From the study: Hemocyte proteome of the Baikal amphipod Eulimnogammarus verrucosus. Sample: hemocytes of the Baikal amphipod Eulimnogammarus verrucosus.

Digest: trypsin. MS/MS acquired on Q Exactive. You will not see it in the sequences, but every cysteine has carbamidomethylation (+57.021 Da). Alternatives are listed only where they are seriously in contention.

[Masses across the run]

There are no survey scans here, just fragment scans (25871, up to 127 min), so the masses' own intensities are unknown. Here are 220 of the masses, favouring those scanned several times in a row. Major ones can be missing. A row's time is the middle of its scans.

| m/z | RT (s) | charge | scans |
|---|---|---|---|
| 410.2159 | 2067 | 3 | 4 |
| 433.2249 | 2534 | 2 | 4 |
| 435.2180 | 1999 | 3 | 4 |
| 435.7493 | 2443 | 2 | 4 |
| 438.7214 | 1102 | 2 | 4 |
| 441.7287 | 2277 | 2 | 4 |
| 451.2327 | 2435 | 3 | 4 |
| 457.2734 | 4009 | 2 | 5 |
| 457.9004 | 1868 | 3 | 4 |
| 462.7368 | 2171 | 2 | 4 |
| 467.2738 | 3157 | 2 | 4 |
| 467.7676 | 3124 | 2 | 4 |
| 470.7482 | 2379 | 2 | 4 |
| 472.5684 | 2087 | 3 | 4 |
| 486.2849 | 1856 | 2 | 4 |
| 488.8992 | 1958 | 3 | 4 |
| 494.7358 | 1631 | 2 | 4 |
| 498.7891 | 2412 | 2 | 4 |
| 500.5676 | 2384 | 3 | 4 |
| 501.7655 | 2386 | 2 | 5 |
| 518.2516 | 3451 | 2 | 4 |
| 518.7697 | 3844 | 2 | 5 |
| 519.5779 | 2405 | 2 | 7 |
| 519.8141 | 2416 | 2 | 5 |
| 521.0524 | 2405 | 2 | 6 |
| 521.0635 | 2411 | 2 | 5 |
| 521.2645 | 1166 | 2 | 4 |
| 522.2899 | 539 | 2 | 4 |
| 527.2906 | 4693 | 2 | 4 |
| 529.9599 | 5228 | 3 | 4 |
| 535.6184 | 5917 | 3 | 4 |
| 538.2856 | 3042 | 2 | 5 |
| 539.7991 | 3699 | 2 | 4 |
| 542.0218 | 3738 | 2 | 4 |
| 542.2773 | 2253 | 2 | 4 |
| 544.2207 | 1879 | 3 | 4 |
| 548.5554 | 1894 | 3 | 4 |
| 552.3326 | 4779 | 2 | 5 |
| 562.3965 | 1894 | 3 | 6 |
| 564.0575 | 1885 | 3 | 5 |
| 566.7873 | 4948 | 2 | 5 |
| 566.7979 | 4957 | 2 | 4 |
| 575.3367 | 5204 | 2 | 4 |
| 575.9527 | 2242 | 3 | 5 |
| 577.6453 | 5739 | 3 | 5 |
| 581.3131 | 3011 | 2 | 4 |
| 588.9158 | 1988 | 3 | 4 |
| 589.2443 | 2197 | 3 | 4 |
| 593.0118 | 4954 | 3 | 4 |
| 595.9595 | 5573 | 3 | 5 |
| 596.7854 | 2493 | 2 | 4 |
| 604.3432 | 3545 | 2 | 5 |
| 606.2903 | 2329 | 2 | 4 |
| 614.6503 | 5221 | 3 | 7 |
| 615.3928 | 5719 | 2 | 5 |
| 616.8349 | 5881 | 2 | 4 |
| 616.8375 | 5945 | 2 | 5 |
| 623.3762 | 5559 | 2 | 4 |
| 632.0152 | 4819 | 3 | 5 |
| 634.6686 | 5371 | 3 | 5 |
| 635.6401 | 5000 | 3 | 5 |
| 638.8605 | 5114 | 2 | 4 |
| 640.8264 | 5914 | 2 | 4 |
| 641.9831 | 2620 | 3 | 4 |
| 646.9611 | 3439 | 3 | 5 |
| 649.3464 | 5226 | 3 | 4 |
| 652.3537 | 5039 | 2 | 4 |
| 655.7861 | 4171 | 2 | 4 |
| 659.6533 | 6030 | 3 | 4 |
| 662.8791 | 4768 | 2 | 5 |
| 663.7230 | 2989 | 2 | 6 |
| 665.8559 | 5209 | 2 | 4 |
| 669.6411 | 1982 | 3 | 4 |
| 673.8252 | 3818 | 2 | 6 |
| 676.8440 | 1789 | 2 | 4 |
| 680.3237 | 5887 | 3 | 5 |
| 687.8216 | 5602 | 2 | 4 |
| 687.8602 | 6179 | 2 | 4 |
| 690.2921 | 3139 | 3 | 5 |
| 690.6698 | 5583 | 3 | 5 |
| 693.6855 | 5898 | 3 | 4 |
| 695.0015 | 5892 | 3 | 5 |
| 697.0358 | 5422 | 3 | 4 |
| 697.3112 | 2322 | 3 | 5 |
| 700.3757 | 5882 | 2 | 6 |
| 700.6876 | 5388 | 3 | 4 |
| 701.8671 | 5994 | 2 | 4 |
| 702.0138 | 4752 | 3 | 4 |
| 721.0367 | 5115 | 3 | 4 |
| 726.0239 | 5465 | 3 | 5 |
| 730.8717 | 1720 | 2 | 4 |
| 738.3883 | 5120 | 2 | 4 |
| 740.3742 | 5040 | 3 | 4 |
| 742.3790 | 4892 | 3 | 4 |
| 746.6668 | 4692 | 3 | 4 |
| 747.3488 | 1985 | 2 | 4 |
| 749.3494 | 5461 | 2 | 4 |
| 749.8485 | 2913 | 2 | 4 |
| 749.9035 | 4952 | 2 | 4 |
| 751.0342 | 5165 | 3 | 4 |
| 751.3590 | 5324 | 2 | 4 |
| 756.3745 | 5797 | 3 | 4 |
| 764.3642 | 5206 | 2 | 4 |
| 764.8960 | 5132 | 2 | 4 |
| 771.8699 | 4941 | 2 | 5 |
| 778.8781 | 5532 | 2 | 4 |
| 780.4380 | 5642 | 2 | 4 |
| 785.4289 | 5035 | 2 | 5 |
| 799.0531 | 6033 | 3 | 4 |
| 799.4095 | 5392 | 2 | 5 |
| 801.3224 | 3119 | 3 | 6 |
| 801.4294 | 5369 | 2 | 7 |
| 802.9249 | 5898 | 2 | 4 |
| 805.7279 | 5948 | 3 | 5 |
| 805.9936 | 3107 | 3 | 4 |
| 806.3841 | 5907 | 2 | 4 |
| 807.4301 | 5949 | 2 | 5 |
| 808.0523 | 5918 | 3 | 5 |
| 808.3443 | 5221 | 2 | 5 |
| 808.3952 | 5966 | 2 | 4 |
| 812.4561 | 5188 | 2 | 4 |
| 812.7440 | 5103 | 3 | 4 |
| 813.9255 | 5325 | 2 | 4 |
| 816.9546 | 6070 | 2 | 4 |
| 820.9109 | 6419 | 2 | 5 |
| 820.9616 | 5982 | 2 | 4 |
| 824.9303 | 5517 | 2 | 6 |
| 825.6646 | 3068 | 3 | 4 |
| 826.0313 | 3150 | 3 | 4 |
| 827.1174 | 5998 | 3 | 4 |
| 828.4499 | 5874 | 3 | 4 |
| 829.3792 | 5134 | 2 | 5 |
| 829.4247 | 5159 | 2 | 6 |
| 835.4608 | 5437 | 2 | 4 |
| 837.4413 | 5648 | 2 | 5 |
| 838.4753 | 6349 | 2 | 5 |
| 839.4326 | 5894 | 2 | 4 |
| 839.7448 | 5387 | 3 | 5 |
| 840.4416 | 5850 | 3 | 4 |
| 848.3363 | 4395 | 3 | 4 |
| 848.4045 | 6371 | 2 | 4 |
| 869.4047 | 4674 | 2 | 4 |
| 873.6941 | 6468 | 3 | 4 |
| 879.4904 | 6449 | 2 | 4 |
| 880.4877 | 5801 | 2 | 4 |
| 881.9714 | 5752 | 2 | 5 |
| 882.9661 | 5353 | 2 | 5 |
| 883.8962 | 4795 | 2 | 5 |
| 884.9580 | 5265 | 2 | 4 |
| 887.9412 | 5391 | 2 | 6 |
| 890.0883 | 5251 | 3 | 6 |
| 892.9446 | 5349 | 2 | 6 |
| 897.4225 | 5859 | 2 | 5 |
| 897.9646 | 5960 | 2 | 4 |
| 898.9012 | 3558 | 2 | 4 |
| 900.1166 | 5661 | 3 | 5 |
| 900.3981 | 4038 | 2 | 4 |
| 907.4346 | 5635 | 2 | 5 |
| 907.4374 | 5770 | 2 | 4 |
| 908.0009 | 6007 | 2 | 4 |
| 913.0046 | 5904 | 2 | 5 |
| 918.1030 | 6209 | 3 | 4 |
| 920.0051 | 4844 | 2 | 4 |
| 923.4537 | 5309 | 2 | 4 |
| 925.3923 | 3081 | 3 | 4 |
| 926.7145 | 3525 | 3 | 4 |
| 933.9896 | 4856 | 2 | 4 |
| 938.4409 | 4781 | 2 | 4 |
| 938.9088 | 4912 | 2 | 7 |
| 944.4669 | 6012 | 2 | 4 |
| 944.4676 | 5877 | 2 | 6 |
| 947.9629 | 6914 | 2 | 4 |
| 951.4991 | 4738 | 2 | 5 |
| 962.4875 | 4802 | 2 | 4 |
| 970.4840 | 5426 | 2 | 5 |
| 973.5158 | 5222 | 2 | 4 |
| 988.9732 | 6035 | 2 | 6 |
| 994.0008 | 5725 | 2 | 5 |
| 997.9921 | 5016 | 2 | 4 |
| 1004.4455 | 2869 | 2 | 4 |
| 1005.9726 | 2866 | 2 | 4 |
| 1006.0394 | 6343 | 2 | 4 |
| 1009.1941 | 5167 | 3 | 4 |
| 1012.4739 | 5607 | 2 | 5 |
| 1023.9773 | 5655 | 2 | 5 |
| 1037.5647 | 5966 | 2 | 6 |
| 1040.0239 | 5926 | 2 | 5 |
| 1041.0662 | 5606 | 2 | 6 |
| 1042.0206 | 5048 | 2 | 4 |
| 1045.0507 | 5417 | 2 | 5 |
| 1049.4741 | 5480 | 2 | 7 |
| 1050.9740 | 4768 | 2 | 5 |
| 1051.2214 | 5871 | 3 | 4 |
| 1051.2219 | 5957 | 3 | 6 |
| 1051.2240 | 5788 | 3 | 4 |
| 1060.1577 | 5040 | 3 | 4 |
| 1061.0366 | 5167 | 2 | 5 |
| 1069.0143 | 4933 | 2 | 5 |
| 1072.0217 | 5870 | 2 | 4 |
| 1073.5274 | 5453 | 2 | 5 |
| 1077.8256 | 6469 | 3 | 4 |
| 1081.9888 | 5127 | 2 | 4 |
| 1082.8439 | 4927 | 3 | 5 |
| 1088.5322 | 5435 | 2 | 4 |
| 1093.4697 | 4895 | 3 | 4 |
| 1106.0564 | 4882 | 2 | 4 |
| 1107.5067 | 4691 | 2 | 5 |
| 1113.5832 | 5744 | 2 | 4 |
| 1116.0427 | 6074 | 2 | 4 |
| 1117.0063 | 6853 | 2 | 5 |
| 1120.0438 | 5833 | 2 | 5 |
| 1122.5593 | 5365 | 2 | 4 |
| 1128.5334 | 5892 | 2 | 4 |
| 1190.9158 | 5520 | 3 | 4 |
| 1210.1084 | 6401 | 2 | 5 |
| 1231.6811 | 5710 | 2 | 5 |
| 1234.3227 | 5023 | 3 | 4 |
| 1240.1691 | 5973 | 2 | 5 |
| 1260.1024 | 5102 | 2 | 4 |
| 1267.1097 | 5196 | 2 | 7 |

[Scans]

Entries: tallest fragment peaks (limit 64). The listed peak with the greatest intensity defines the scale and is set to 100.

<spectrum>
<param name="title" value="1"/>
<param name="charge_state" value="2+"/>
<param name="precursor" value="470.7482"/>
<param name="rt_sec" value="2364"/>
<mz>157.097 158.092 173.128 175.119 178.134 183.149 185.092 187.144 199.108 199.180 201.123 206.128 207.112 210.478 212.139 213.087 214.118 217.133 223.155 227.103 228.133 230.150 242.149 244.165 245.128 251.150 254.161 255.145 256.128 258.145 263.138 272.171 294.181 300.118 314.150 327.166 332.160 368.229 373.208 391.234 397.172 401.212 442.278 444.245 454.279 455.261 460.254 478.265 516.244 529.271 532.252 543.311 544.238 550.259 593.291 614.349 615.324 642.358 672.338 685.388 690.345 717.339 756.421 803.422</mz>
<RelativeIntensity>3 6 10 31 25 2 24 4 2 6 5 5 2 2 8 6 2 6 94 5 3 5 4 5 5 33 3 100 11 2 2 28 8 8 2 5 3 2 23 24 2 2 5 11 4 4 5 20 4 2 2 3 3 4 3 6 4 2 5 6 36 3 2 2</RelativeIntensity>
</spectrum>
Peptide call: HIPDSPFK
How sure: 99%
Identified fragments: 294.181 = y2 +FK, 391.234 = y3 +P, 478.265 = y4 +S, 593.291 = y5 +D, 690.345 = y6 +P, 803.422 = y7 +I, 251.150 = b2 +HI, 550.259 = b5 +PDS, 460.254 = y4-H2O, 672.338 = y6-H2O, 532.252 = b5-H2O, 223.155 = a2, 300.118 = internal-PDS, 314.150 = internal-SPF-H2O, 332.160 = internal-SPF, 397.172 = internal-PDSP, 544.238 = internal-PDSPF

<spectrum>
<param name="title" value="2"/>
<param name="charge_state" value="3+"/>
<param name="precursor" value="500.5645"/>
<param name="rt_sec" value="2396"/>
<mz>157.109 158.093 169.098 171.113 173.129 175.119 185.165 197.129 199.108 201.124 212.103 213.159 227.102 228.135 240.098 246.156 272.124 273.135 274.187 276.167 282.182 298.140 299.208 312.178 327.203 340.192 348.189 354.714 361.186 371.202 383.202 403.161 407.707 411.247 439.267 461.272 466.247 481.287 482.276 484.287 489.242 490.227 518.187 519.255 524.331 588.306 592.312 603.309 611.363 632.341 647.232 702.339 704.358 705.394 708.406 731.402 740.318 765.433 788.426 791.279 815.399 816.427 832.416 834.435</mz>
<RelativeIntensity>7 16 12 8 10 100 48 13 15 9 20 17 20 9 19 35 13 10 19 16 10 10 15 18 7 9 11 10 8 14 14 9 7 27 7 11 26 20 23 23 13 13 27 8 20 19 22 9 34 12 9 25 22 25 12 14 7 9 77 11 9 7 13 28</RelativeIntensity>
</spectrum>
Peptide call: (pyro)-QEYDESGPSIVHR
How sure: 99%
Identified fragments: 175.119 = y1 +R, 312.178 = y2 +H, 411.247 = y3 +V, 524.331 = y4 +I, 611.363 = y5 +S, 354.714 = y6(2+) +P, 765.433 = y7 +G, 157.109 = y1-H2O, 158.093 = y1-NH3

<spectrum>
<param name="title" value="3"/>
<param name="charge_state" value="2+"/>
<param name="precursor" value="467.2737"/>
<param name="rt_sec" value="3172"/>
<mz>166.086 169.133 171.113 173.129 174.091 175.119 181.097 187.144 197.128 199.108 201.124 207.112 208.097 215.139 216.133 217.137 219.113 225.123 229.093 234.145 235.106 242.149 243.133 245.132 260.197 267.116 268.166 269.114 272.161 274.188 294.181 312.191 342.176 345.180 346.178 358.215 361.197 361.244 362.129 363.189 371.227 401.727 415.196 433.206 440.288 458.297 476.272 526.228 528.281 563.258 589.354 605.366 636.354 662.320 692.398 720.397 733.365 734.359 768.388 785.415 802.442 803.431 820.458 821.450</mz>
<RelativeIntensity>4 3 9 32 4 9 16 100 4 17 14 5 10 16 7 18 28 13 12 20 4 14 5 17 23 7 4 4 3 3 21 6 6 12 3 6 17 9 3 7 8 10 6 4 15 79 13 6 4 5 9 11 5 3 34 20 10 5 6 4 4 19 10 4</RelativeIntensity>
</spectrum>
Peptide call: IQSFPTIK
How sure: 99%
Identified fragments: 260.197 = y2 +IK, 361.244 = y3 +T, 458.297 = y4 +P, 605.366 = y5 +F, 692.398 = y6 +S, 820.458 = y7 +Q, 242.149 = b2 +IQ, 440.288 = y4-H2O, 294.181 = y5-H2O(2+), 802.442 = y7-H2O, 803.431 = y7-NH3, 401.727 = y7-H2O(2+), 225.123 = b2-NH3, 312.191 = internal-PTI, 346.178 = internal-FPT, 433.206 = internal-SFPT

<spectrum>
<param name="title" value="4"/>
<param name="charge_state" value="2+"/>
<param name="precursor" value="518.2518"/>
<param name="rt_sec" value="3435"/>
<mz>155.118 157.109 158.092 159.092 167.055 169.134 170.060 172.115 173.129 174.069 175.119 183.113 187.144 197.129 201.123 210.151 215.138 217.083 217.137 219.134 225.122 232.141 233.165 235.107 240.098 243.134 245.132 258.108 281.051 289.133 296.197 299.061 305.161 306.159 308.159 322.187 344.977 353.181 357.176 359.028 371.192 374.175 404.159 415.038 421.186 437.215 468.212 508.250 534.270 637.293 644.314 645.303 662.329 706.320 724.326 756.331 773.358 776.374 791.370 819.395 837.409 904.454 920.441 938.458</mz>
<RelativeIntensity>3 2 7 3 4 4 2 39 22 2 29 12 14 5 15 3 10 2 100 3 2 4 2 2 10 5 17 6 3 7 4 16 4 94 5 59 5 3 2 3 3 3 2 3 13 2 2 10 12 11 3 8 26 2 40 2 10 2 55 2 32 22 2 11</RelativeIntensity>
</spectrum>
Peptide call: MLEQLDMR
How sure: 99%
Identified fragments: 175.119 = y1 +R, 306.159 = y2 +M, 421.186 = y3 +D, 534.270 = y4 +L, 662.329 = y5 +Q, 791.370 = y6 +E, 904.454 = y7 +L, 245.132 = b2 +ML, 374.175 = b3 +E, 157.109 = y1-H2O, 158.092 = y1-NH3, 289.133 = y2-NH3, 404.159 = y3-NH3, 644.314 = y5-H2O, 645.303 = y5-NH3, 773.358 = y6-H2O, 217.137 = a2, 215.138 = internal-LE-CO, 225.122 = internal-LE-H2O, 240.098 = internal-EQ-H2O, 243.134 = internal-LE, 258.108 = internal-EQ, 353.181 = internal-LEQ-H2O, 357.176 = internal-QLD, 371.192 = internal-LEQ

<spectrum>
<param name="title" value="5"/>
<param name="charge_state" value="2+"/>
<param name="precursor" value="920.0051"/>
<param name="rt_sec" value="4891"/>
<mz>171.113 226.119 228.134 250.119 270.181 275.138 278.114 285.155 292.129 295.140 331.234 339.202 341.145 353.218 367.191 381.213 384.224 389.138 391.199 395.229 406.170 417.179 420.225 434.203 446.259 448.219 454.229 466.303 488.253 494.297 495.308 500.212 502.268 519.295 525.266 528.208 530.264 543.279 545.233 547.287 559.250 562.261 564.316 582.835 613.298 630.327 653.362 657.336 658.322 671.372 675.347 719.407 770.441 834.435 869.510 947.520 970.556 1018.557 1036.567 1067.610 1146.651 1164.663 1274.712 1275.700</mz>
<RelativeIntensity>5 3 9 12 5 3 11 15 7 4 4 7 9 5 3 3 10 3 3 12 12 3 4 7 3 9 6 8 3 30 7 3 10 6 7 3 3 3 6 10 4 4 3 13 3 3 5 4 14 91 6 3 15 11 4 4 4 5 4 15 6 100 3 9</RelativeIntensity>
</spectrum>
Peptide call: VGINYQPPTVVPGADLAK
How sure: 99%
Identified fragments: 331.234 = y3 +LAK, 446.259 = y4 +D, 671.372 = y7 +PGA, 770.441 = y8 +V, 869.510 = y9 +V, 970.556 = y10 +T, 1067.610 = y11 +P, 1164.663 = y12 +P, 582.835 = y12(2+), 270.181 = b3 +VGI, 384.224 = b4 +N, 547.287 = b5 +Y, 675.347 = b6 +Q, 653.362 = y7-H2O, 1146.651 = y12-H2O, 1274.712 = y13-H2O, 1275.700 = y13-NH3, 530.264 = b5-NH3, 657.336 = b6-H2O, 658.322 = b6-NH3, 519.295 = a5, 171.113 = internal-GI, 226.119 = internal-QP, 228.134 = internal-IN, 250.119 = internal-NY-CO, 278.114 = internal-NY, 285.155 = internal-GIN, 292.129 = internal-YQ, 341.145 = internal-PGAD, 353.218 = internal-VVPG, 391.199 = internal-INY, 395.229 = internal-PPTV, 406.170 = internal-NYQ, 448.219 = internal-GINY, 454.229 = internal-PGADL, 494.297 = internal-PPTVV, 525.266 = internal-PGADLA

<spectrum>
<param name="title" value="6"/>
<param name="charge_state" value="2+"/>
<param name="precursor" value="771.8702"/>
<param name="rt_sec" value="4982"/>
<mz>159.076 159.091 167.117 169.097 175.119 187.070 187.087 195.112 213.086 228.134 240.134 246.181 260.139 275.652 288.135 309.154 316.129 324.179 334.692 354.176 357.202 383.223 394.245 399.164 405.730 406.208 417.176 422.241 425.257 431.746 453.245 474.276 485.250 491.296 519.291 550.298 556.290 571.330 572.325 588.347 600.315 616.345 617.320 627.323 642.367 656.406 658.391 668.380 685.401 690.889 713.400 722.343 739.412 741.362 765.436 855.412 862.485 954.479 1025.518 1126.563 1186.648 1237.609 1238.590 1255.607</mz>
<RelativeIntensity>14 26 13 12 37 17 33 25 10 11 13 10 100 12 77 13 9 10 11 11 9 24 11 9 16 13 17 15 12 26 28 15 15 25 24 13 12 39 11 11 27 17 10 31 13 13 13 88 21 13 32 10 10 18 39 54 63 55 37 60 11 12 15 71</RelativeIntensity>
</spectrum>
Peptide call: TWETAVNNAAYFR
How sure: 99%
Identified fragments: 175.119 = y1 +R, 485.250 = y3 +YF, 556.290 = y4 +A, 627.323 = y5 +A, 741.362 = y6 +N, 855.412 = y7 +N, 954.479 = y8 +V, 1025.518 = y9 +A, 1126.563 = y10 +T, 1255.607 = y11 +E, 288.135 = b2 +TW, 417.176 = b3 +E, 1238.590 = y11-NH3, 399.164 = b3-H2O, 260.139 = a2, 316.129 = internal-WE, 159.091 = imm W

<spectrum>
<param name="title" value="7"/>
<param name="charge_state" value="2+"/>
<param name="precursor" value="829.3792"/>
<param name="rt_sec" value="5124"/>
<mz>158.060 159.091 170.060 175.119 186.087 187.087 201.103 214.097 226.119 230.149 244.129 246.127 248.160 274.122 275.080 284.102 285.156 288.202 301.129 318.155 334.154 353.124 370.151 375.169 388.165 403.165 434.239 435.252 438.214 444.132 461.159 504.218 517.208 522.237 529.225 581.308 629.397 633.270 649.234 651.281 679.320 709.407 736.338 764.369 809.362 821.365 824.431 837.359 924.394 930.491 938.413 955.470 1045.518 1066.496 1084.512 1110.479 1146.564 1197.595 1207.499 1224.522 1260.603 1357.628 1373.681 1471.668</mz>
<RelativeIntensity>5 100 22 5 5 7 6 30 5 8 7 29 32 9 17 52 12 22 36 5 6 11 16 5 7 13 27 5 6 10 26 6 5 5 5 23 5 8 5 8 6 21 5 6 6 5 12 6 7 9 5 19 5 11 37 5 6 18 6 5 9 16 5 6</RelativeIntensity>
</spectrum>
Peptide call: WNCIEMDKFWTK
How sure: 99%
Identified fragments: 248.160 = y2 +TK, 434.239 = y3 +W, 581.308 = y4 +F, 709.407 = y5 +K, 824.431 = y6 +D, 955.470 = y7 +M, 1084.512 = y8 +E, 1197.595 = y9 +I, 1357.628 = y10 +C, 679.320 = y10(2+), 1471.668 = y11 +N, 736.338 = y11(2+), 301.129 = b2 +WN, 461.159 = b3 +C, 1224.522 = b9, 230.149 = y2-H2O, 1066.496 = y8-H2O, 284.102 = b2-NH3, 444.132 = b3-NH3, 1207.499 = b9-NH3, 244.129 = internal-DK, 246.127 = internal-CI-CO, 274.122 = internal-CI, 275.080 = internal-NC, 334.154 = internal-FW, 375.169 = internal-MDK, 388.165 = internal-NCI, 403.165 = internal-CIE, 517.208 = internal-NCIE, 522.237 = internal-MDKF, 159.091 = imm W

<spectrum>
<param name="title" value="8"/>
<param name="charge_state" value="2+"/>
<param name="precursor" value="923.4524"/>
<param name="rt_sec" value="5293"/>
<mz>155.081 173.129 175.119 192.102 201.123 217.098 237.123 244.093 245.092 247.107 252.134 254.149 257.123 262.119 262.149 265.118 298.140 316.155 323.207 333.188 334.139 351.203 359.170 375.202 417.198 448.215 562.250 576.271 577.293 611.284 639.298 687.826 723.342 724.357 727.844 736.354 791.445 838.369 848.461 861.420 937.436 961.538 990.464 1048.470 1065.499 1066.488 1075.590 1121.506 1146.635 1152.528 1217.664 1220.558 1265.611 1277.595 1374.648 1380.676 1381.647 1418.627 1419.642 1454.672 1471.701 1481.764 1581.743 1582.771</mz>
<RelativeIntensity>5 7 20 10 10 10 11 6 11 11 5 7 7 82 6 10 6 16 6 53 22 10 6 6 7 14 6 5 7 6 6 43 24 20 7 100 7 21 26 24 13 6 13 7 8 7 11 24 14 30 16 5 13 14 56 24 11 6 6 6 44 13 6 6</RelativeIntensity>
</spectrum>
Peptide call: FNLPPGVMEHFETATR
How sure: 99%
Identified fragments: 175.119 = y1 +R, 577.293 = y5, 724.357 = y6 +F, 861.420 = y7 +H, 990.464 = y8 +E, 1121.506 = y9 +M, 1277.595 = y11 +GV, 639.298 = y11(2+), 1374.648 = y12 +P, 687.826 = y12(2+), 1471.701 = y13 +P, 736.354 = y13(2+), 262.119 = b2 +FN, 375.202 = b3 +L, 1454.672 = y13-NH3, 727.844 = y13-NH3(2+), 245.092 = b2-NH3, 155.081 = internal-PG, 252.134 = internal-PPG, 254.149 = internal-PGV, 351.203 = internal-PPGV, 611.284 = internal-PPGVME

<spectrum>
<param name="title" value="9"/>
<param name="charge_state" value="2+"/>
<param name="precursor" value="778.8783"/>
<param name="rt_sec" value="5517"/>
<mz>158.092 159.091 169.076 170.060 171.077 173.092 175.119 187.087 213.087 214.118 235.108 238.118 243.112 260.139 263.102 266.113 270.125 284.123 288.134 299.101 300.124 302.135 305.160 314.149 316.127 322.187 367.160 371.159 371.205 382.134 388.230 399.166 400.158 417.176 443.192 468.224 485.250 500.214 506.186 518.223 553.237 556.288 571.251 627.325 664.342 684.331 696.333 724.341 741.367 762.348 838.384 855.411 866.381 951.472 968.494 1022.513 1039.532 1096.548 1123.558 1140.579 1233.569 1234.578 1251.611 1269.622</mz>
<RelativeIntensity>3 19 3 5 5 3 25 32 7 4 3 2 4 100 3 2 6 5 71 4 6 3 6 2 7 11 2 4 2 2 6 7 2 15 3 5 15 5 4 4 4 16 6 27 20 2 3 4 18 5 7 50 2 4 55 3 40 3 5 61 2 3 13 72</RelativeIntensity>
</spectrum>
Peptide call: TWETAINNAAYFR
How sure: 99%
Identified fragments: 175.119 = y1 +R, 322.187 = y2 +F, 485.250 = y3 +Y, 556.288 = y4 +A, 627.325 = y5 +A, 741.367 = y6 +N, 855.411 = y7 +N, 968.494 = y8 +I, 1039.532 = y9 +A, 1140.579 = y10 +T, 1269.622 = y11 +E, 288.134 = b2 +TW, 417.176 = b3 +E, 518.223 = b4 +T, 158.092 = y1-NH3, 305.160 = y2-NH3, 468.224 = y3-NH3, 724.341 = y6-NH3, 838.384 = y7-NH3, 951.472 = y8-NH3, 1022.513 = y9-NH3, 1123.558 = y10-NH3, 1251.611 = y11-H2O, 270.125 = b2-H2O, 399.166 = b3-H2O, 500.214 = b4-H2O, 571.251 = b5-H2O, 684.331 = b6-H2O, 260.139 = a2, 173.092 = internal-TA, 235.108 = internal-AY, 284.123 = internal-ETA-H2O, 302.135 = internal-ETA, 316.127 = internal-WE, 159.091 = imm W

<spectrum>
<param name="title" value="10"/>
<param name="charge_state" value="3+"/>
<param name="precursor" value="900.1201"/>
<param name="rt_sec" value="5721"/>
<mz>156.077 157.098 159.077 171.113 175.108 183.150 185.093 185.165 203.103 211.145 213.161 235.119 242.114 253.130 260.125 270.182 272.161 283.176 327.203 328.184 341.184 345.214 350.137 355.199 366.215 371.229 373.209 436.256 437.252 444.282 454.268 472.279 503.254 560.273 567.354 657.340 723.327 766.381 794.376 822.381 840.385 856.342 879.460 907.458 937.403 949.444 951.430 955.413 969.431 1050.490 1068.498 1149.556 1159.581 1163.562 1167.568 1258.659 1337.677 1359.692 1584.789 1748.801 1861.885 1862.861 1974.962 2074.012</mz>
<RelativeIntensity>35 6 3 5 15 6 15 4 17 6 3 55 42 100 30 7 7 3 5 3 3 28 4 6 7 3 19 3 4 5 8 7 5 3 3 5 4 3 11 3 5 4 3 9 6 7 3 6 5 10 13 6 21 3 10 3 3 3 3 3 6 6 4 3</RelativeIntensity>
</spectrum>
Peptide call: TTGIVLDSGDGVSHTVPIYEGYALPH
How sure: 99%
Identified fragments: 156.077 = y1 +H, 253.130 = y2 +P, 366.215 = y3 +L, 437.252 = y4 +A, 657.340 = y6 +GY, 949.444 = y8 +YE, 1159.581 = y10 +PI, 1258.659 = y11 +V, 1359.692 = y12 +T, 203.103 = b2 +TT, 260.125 = b3 +G, 373.209 = b4 +I, 472.279 = b5 +V, 235.119 = y2-H2O, 185.093 = b2-H2O, 242.114 = b3-H2O, 355.199 = b4-H2O, 454.268 = b5-H2O, 567.354 = b6-H2O, 175.108 = a2, 345.214 = a4, 444.282 = a5, 157.098 = internal-GV, 159.077 = internal-TG, 171.113 = internal-GI, 183.150 = internal-PI-CO, 185.165 = internal-IV-CO, 211.145 = internal-PI, 213.161 = internal-IV, 270.182 = internal-GIV, 272.161 = internal-TGI, 350.137 = internal-YEG, 371.229 = internal-TGIV, 503.254 = internal-PIYE, 560.273 = internal-PIYEG

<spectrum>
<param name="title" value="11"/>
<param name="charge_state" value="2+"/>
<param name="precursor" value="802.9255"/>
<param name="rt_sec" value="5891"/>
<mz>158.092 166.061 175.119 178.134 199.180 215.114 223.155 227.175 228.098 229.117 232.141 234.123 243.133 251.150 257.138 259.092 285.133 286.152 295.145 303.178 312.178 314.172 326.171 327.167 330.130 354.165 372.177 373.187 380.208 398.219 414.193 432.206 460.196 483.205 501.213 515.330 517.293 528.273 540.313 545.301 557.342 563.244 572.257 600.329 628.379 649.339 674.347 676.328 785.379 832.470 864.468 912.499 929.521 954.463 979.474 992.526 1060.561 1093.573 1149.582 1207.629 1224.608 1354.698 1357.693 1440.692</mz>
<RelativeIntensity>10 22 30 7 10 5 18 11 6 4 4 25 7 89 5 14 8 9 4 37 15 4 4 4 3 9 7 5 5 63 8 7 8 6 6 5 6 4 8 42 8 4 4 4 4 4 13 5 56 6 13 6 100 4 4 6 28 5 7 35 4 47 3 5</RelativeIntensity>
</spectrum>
Peptide call: LHFFMPGFAPLTAR
How sure: 99%
Identified fragments: 175.119 = y1 +R, 557.342 = y5, 628.379 = y6 +A, 832.470 = y8 +GF, 929.521 = y9 +P, 1060.561 = y10 +M, 1207.629 = y11 +F, 1354.698 = y12 +F, 251.150 = b2 +LH, 398.219 = b3 +F, 676.328 = b5 +FM, 158.092 = y1-NH3, 540.313 = y5-NH3, 912.499 = y9-NH3, 380.208 = b3-H2O, 223.155 = a2, 257.138 = internal-HF-CO, 285.133 = internal-HF, 295.145 = internal-FF, 373.187 = internal-PGFA, 432.206 = internal-HFF, 563.244 = internal-HFFM

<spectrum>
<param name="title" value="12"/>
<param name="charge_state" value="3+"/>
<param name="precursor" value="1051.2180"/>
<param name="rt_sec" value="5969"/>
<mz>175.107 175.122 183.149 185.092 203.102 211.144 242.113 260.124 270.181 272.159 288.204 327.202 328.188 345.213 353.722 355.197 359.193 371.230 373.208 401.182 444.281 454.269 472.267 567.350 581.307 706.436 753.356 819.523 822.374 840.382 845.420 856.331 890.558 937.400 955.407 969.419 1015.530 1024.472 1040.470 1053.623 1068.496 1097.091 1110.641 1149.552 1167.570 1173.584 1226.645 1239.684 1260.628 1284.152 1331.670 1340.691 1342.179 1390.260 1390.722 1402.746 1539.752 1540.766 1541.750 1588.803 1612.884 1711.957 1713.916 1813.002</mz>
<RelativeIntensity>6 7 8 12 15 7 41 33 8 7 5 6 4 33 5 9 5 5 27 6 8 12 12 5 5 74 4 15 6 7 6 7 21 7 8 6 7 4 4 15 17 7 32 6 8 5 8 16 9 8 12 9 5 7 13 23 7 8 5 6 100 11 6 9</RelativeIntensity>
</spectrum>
Against scan 10, the neutral mass is about 453.29 Da heavier. Recurring here: that scan's b2, b3 and b4. Shifted by that mass: that scan's y2 to 706.436 (y6 here), y3 to 819.523 (y7 here), y4 to 890.558 (y8 here), y6 to 1110.641 (y10 here), y8 to 1402.746 (y12 here).
Peptide call: TTGIVLDSGDGVSHTVPIYEGYALPHAILR
How sure: 99%
Identified fragments: 175.122 = y1 +R, 288.204 = y2 +L, 706.436 = y6, 353.722 = y6(2+), 819.523 = y7 +L, 890.558 = y8 +A, 1053.623 = y9 +Y, 1110.641 = y10 +G, 1239.684 = y11 +E, 1402.746 = y12 +Y, 1612.884 = y14 +PI, 1711.957 = y15 +V, 1813.002 = y16 +T, 1097.091 = y20(2+), 1226.645 = y23(2+) +SGD, 1284.152 = y24(2+) +D, 203.102 = b2 +TT, 260.124 = b3 +G, 373.208 = b4 +I, 1539.752 = b16, 345.213 = y6-NH3(2+), 185.092 = b2-H2O, 242.113 = b3-H2O, 355.197 = b4-H2O, 454.269 = b5-H2O, 567.350 = b6-H2O, 1331.670 = b26-H2O(2+), 175.107 = a2, 183.149 = internal-PI-CO, 211.144 = internal-PI, 270.181 = internal-GIV, 272.159 = internal-TGI, 328.188 = internal-VLD, 371.230 = internal-TGIV, 1540.766 = b16 M+1

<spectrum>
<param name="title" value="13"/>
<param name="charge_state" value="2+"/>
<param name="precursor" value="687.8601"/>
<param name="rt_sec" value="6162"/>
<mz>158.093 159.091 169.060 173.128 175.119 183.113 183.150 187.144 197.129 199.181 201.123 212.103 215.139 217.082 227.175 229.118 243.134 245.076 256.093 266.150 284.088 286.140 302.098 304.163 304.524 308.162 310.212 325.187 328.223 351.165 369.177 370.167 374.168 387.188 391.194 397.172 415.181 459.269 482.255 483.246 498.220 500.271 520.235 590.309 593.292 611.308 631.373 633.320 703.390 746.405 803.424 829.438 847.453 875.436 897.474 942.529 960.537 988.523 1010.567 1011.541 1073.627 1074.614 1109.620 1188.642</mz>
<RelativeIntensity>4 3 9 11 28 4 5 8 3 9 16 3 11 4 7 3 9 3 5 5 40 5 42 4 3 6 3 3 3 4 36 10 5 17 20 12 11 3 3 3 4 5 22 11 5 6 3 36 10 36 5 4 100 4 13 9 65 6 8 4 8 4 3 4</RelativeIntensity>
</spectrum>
Peptide call: EGDILTLLESER
How sure: 99%
Identified fragments: 175.119 = y1 +R, 304.163 = y2 +E, 391.194 = y3 +S, 520.235 = y4 +E, 633.320 = y5 +L, 746.405 = y6 +L, 847.453 = y7 +T, 960.537 = y8 +L, 1073.627 = y9 +I, 1188.642 = y10 +D, 302.098 = b3 +EGD, 415.181 = b4 +I, 158.093 = y1-NH3, 374.168 = y3-NH3, 829.438 = y7-H2O, 942.529 = y8-H2O, 169.060 = b2-H2O, 284.088 = b3-H2O, 397.172 = b4-H2O, 611.308 = b6-H2O, 387.188 = a4, 187.144 = internal-LT-CO, 197.129 = internal-LT-H2O, 199.181 = internal-IL-CO, 201.123 = internal-DI-CO, 215.139 = internal-LT, 217.082 = internal-ES, 227.175 = internal-IL, 229.118 = internal-DI, 243.134 = internal-LE, 286.140 = internal-GDI, 310.212 = internal-ILT-H2O, 328.223 = internal-ILT

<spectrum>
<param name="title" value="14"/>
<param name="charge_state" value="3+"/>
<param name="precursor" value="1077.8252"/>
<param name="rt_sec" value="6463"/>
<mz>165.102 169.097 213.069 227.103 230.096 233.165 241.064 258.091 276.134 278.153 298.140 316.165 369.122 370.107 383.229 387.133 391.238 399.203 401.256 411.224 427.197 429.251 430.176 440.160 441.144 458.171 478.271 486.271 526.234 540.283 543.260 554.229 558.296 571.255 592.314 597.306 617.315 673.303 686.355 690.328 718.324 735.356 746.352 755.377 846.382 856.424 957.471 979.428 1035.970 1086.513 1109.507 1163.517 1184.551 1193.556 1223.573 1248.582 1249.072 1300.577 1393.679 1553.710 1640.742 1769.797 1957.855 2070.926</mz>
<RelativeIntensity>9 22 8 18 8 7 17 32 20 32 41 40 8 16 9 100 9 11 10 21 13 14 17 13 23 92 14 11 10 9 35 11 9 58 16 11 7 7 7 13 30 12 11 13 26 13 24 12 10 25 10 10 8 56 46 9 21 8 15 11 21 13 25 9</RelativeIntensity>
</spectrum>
Peptide call: CPEALFQPSFLGMEACGIHETTYNSIMK
How sure: 99%
Identified fragments: 278.153 = y2 +MK, 391.238 = y3 +I, 478.271 = y4 +S, 592.314 = y5 +N, 755.377 = y6 +Y, 856.424 = y7 +T, 957.471 = y8 +T, 1086.513 = y9 +E, 1223.573 = y10 +H, 1393.679 = y12 +GI, 1553.710 = y13 +C, 1193.556 = y21(2+), 258.091 = b2 +CP, 387.133 = b3 +E, 458.171 = b4 +A, 571.255 = b5 +L, 718.324 = b6 +F, 846.382 = b7 +Q, 1184.551 = y21-H2O(2+), 1248.582 = y22-H2O(2+), 1249.072 = y22-NH3(2+), 369.122 = b3-H2O, 440.160 = b4-H2O, 230.096 = a2, 430.176 = a4, 543.260 = a5, 690.328 = a6, 227.103 = internal-PE, 276.134 = internal-FQ, 298.140 = internal-PEA, 411.224 = internal-PEAL, 486.271 = internal-LFQP, 558.296 = internal-PEALF, 686.355 = internal-PEALFQ

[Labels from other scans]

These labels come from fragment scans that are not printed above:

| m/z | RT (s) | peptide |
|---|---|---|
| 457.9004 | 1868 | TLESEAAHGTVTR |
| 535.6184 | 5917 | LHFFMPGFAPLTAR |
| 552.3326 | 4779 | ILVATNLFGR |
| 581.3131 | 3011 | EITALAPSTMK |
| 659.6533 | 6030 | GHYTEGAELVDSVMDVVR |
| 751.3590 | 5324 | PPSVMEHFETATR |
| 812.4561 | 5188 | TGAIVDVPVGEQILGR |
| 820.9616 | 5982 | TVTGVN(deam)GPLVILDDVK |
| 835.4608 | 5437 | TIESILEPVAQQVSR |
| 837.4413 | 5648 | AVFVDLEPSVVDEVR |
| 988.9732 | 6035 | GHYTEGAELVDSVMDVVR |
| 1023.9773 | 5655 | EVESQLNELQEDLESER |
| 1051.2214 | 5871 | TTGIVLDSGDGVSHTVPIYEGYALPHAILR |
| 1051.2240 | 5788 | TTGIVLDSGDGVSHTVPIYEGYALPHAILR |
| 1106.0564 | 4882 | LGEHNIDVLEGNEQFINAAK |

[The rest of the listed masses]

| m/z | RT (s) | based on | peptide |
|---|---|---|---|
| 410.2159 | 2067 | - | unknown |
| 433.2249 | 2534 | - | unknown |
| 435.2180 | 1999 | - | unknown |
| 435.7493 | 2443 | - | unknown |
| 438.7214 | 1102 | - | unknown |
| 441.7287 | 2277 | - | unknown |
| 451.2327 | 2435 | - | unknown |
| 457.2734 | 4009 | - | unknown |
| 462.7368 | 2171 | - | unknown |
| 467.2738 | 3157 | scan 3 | IQSFPTIK |
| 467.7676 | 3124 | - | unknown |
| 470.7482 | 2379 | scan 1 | HIPDSPFK |
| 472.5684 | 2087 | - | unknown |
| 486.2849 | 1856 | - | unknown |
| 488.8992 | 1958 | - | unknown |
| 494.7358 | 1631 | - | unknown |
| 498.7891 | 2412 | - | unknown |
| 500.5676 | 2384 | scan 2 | (pyro)-QEYDESGPSIVHR |
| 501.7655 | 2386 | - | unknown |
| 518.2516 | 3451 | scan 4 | MLEQLDMR |
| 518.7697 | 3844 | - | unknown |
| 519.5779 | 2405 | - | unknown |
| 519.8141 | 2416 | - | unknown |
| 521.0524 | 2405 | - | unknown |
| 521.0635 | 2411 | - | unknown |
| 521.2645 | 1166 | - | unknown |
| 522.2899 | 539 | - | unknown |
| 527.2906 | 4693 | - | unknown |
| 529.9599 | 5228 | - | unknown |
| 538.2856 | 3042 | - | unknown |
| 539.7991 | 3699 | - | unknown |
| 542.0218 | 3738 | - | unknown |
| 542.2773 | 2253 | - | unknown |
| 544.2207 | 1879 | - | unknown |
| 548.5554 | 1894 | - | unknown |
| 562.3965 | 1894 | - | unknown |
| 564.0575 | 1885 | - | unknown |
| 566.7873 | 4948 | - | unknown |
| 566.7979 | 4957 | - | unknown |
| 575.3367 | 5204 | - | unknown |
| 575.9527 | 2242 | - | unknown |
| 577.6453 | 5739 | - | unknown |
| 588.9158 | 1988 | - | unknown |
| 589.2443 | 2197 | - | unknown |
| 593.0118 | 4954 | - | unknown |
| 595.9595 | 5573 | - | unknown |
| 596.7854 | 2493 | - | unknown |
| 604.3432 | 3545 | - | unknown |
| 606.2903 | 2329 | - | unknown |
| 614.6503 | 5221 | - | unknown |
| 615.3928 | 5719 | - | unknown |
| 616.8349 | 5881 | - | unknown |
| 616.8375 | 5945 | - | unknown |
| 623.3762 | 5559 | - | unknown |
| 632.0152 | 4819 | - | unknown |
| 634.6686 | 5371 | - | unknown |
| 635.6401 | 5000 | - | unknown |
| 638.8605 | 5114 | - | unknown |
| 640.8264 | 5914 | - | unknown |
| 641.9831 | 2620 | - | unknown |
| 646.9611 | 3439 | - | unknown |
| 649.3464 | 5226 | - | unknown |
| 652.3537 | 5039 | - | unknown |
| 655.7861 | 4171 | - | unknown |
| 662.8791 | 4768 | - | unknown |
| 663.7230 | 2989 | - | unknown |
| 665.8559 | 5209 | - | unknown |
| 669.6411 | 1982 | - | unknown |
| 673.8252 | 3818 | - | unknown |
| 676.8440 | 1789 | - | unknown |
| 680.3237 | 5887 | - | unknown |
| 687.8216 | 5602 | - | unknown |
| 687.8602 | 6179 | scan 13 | EGDILTLLESER |
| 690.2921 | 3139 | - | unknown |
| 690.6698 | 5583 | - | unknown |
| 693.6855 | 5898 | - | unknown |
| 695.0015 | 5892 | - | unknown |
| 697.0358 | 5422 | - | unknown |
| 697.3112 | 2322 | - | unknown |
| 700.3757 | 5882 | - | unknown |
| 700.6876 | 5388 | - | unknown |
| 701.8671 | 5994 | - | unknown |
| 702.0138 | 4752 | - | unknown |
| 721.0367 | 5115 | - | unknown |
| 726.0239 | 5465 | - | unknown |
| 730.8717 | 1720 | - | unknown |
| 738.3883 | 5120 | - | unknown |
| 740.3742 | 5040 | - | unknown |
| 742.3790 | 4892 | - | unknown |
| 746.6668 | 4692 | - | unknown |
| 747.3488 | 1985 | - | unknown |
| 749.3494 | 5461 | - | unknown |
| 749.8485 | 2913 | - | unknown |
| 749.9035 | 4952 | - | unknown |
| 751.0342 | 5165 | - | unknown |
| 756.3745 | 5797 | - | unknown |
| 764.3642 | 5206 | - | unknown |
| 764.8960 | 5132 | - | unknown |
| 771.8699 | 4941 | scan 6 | TWETAVNNAAYFR |
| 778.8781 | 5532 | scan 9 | TWETAINNAAYFR |
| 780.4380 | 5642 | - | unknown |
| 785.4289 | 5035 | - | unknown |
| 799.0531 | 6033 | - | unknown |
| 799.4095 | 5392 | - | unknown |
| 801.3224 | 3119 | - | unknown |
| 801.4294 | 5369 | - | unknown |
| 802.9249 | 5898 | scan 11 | LHFFMPGFAPLTAR |
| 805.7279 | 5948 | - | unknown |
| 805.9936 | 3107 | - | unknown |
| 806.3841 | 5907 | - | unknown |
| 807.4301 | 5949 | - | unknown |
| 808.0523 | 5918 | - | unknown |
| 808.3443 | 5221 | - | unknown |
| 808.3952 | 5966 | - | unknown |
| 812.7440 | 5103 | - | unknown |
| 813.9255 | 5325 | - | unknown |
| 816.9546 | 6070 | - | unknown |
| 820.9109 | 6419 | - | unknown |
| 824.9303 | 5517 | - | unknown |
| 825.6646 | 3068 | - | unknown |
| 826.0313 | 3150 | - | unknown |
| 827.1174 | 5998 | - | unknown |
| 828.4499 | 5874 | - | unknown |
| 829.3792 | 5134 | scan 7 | WNCIEMDKFWTK |
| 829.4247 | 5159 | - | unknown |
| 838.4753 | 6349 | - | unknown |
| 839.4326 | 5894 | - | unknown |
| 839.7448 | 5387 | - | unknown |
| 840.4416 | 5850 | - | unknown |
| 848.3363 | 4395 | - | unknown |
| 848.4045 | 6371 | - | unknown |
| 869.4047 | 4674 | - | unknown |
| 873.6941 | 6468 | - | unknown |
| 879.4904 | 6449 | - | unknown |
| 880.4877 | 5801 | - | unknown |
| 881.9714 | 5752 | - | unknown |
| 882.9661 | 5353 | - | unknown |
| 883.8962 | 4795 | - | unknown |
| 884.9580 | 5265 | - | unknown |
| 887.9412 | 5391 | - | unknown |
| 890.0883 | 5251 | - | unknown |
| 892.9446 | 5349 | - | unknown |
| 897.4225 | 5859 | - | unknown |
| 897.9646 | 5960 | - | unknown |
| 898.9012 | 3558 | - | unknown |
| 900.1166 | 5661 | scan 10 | TTGIVLDSGDGVSHTVPIYEGYALPH |
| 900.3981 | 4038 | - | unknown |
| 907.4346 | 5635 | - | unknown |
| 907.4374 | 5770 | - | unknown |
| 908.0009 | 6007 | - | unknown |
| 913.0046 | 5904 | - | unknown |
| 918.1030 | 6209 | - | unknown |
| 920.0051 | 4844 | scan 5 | VGINYQPPTVVPGADLAK |
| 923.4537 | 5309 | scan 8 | FNLPPGVMEHFETATR |
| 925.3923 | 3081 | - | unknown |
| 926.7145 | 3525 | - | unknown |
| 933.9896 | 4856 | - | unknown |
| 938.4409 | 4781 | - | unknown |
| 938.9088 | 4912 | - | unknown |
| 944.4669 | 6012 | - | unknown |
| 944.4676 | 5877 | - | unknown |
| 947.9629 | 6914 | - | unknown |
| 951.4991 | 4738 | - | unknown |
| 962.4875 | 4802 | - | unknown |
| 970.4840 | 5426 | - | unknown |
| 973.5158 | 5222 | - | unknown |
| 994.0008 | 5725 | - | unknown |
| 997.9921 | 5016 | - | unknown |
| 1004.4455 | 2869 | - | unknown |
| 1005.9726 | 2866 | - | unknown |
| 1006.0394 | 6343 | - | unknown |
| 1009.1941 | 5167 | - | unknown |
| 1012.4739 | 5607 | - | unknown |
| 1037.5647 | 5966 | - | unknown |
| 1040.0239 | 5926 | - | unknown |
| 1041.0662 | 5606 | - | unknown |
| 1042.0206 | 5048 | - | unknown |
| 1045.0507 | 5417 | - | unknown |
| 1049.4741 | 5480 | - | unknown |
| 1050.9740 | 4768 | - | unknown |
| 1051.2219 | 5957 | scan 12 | TTGIVLDSGDGVSHTVPIYEGYALPHAILR |
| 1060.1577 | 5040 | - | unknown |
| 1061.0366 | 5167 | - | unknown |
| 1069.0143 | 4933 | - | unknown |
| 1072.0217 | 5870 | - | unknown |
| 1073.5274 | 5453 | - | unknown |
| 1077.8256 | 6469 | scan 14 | CPEALFQPSFLGMEACGIHETTYNSIMK |
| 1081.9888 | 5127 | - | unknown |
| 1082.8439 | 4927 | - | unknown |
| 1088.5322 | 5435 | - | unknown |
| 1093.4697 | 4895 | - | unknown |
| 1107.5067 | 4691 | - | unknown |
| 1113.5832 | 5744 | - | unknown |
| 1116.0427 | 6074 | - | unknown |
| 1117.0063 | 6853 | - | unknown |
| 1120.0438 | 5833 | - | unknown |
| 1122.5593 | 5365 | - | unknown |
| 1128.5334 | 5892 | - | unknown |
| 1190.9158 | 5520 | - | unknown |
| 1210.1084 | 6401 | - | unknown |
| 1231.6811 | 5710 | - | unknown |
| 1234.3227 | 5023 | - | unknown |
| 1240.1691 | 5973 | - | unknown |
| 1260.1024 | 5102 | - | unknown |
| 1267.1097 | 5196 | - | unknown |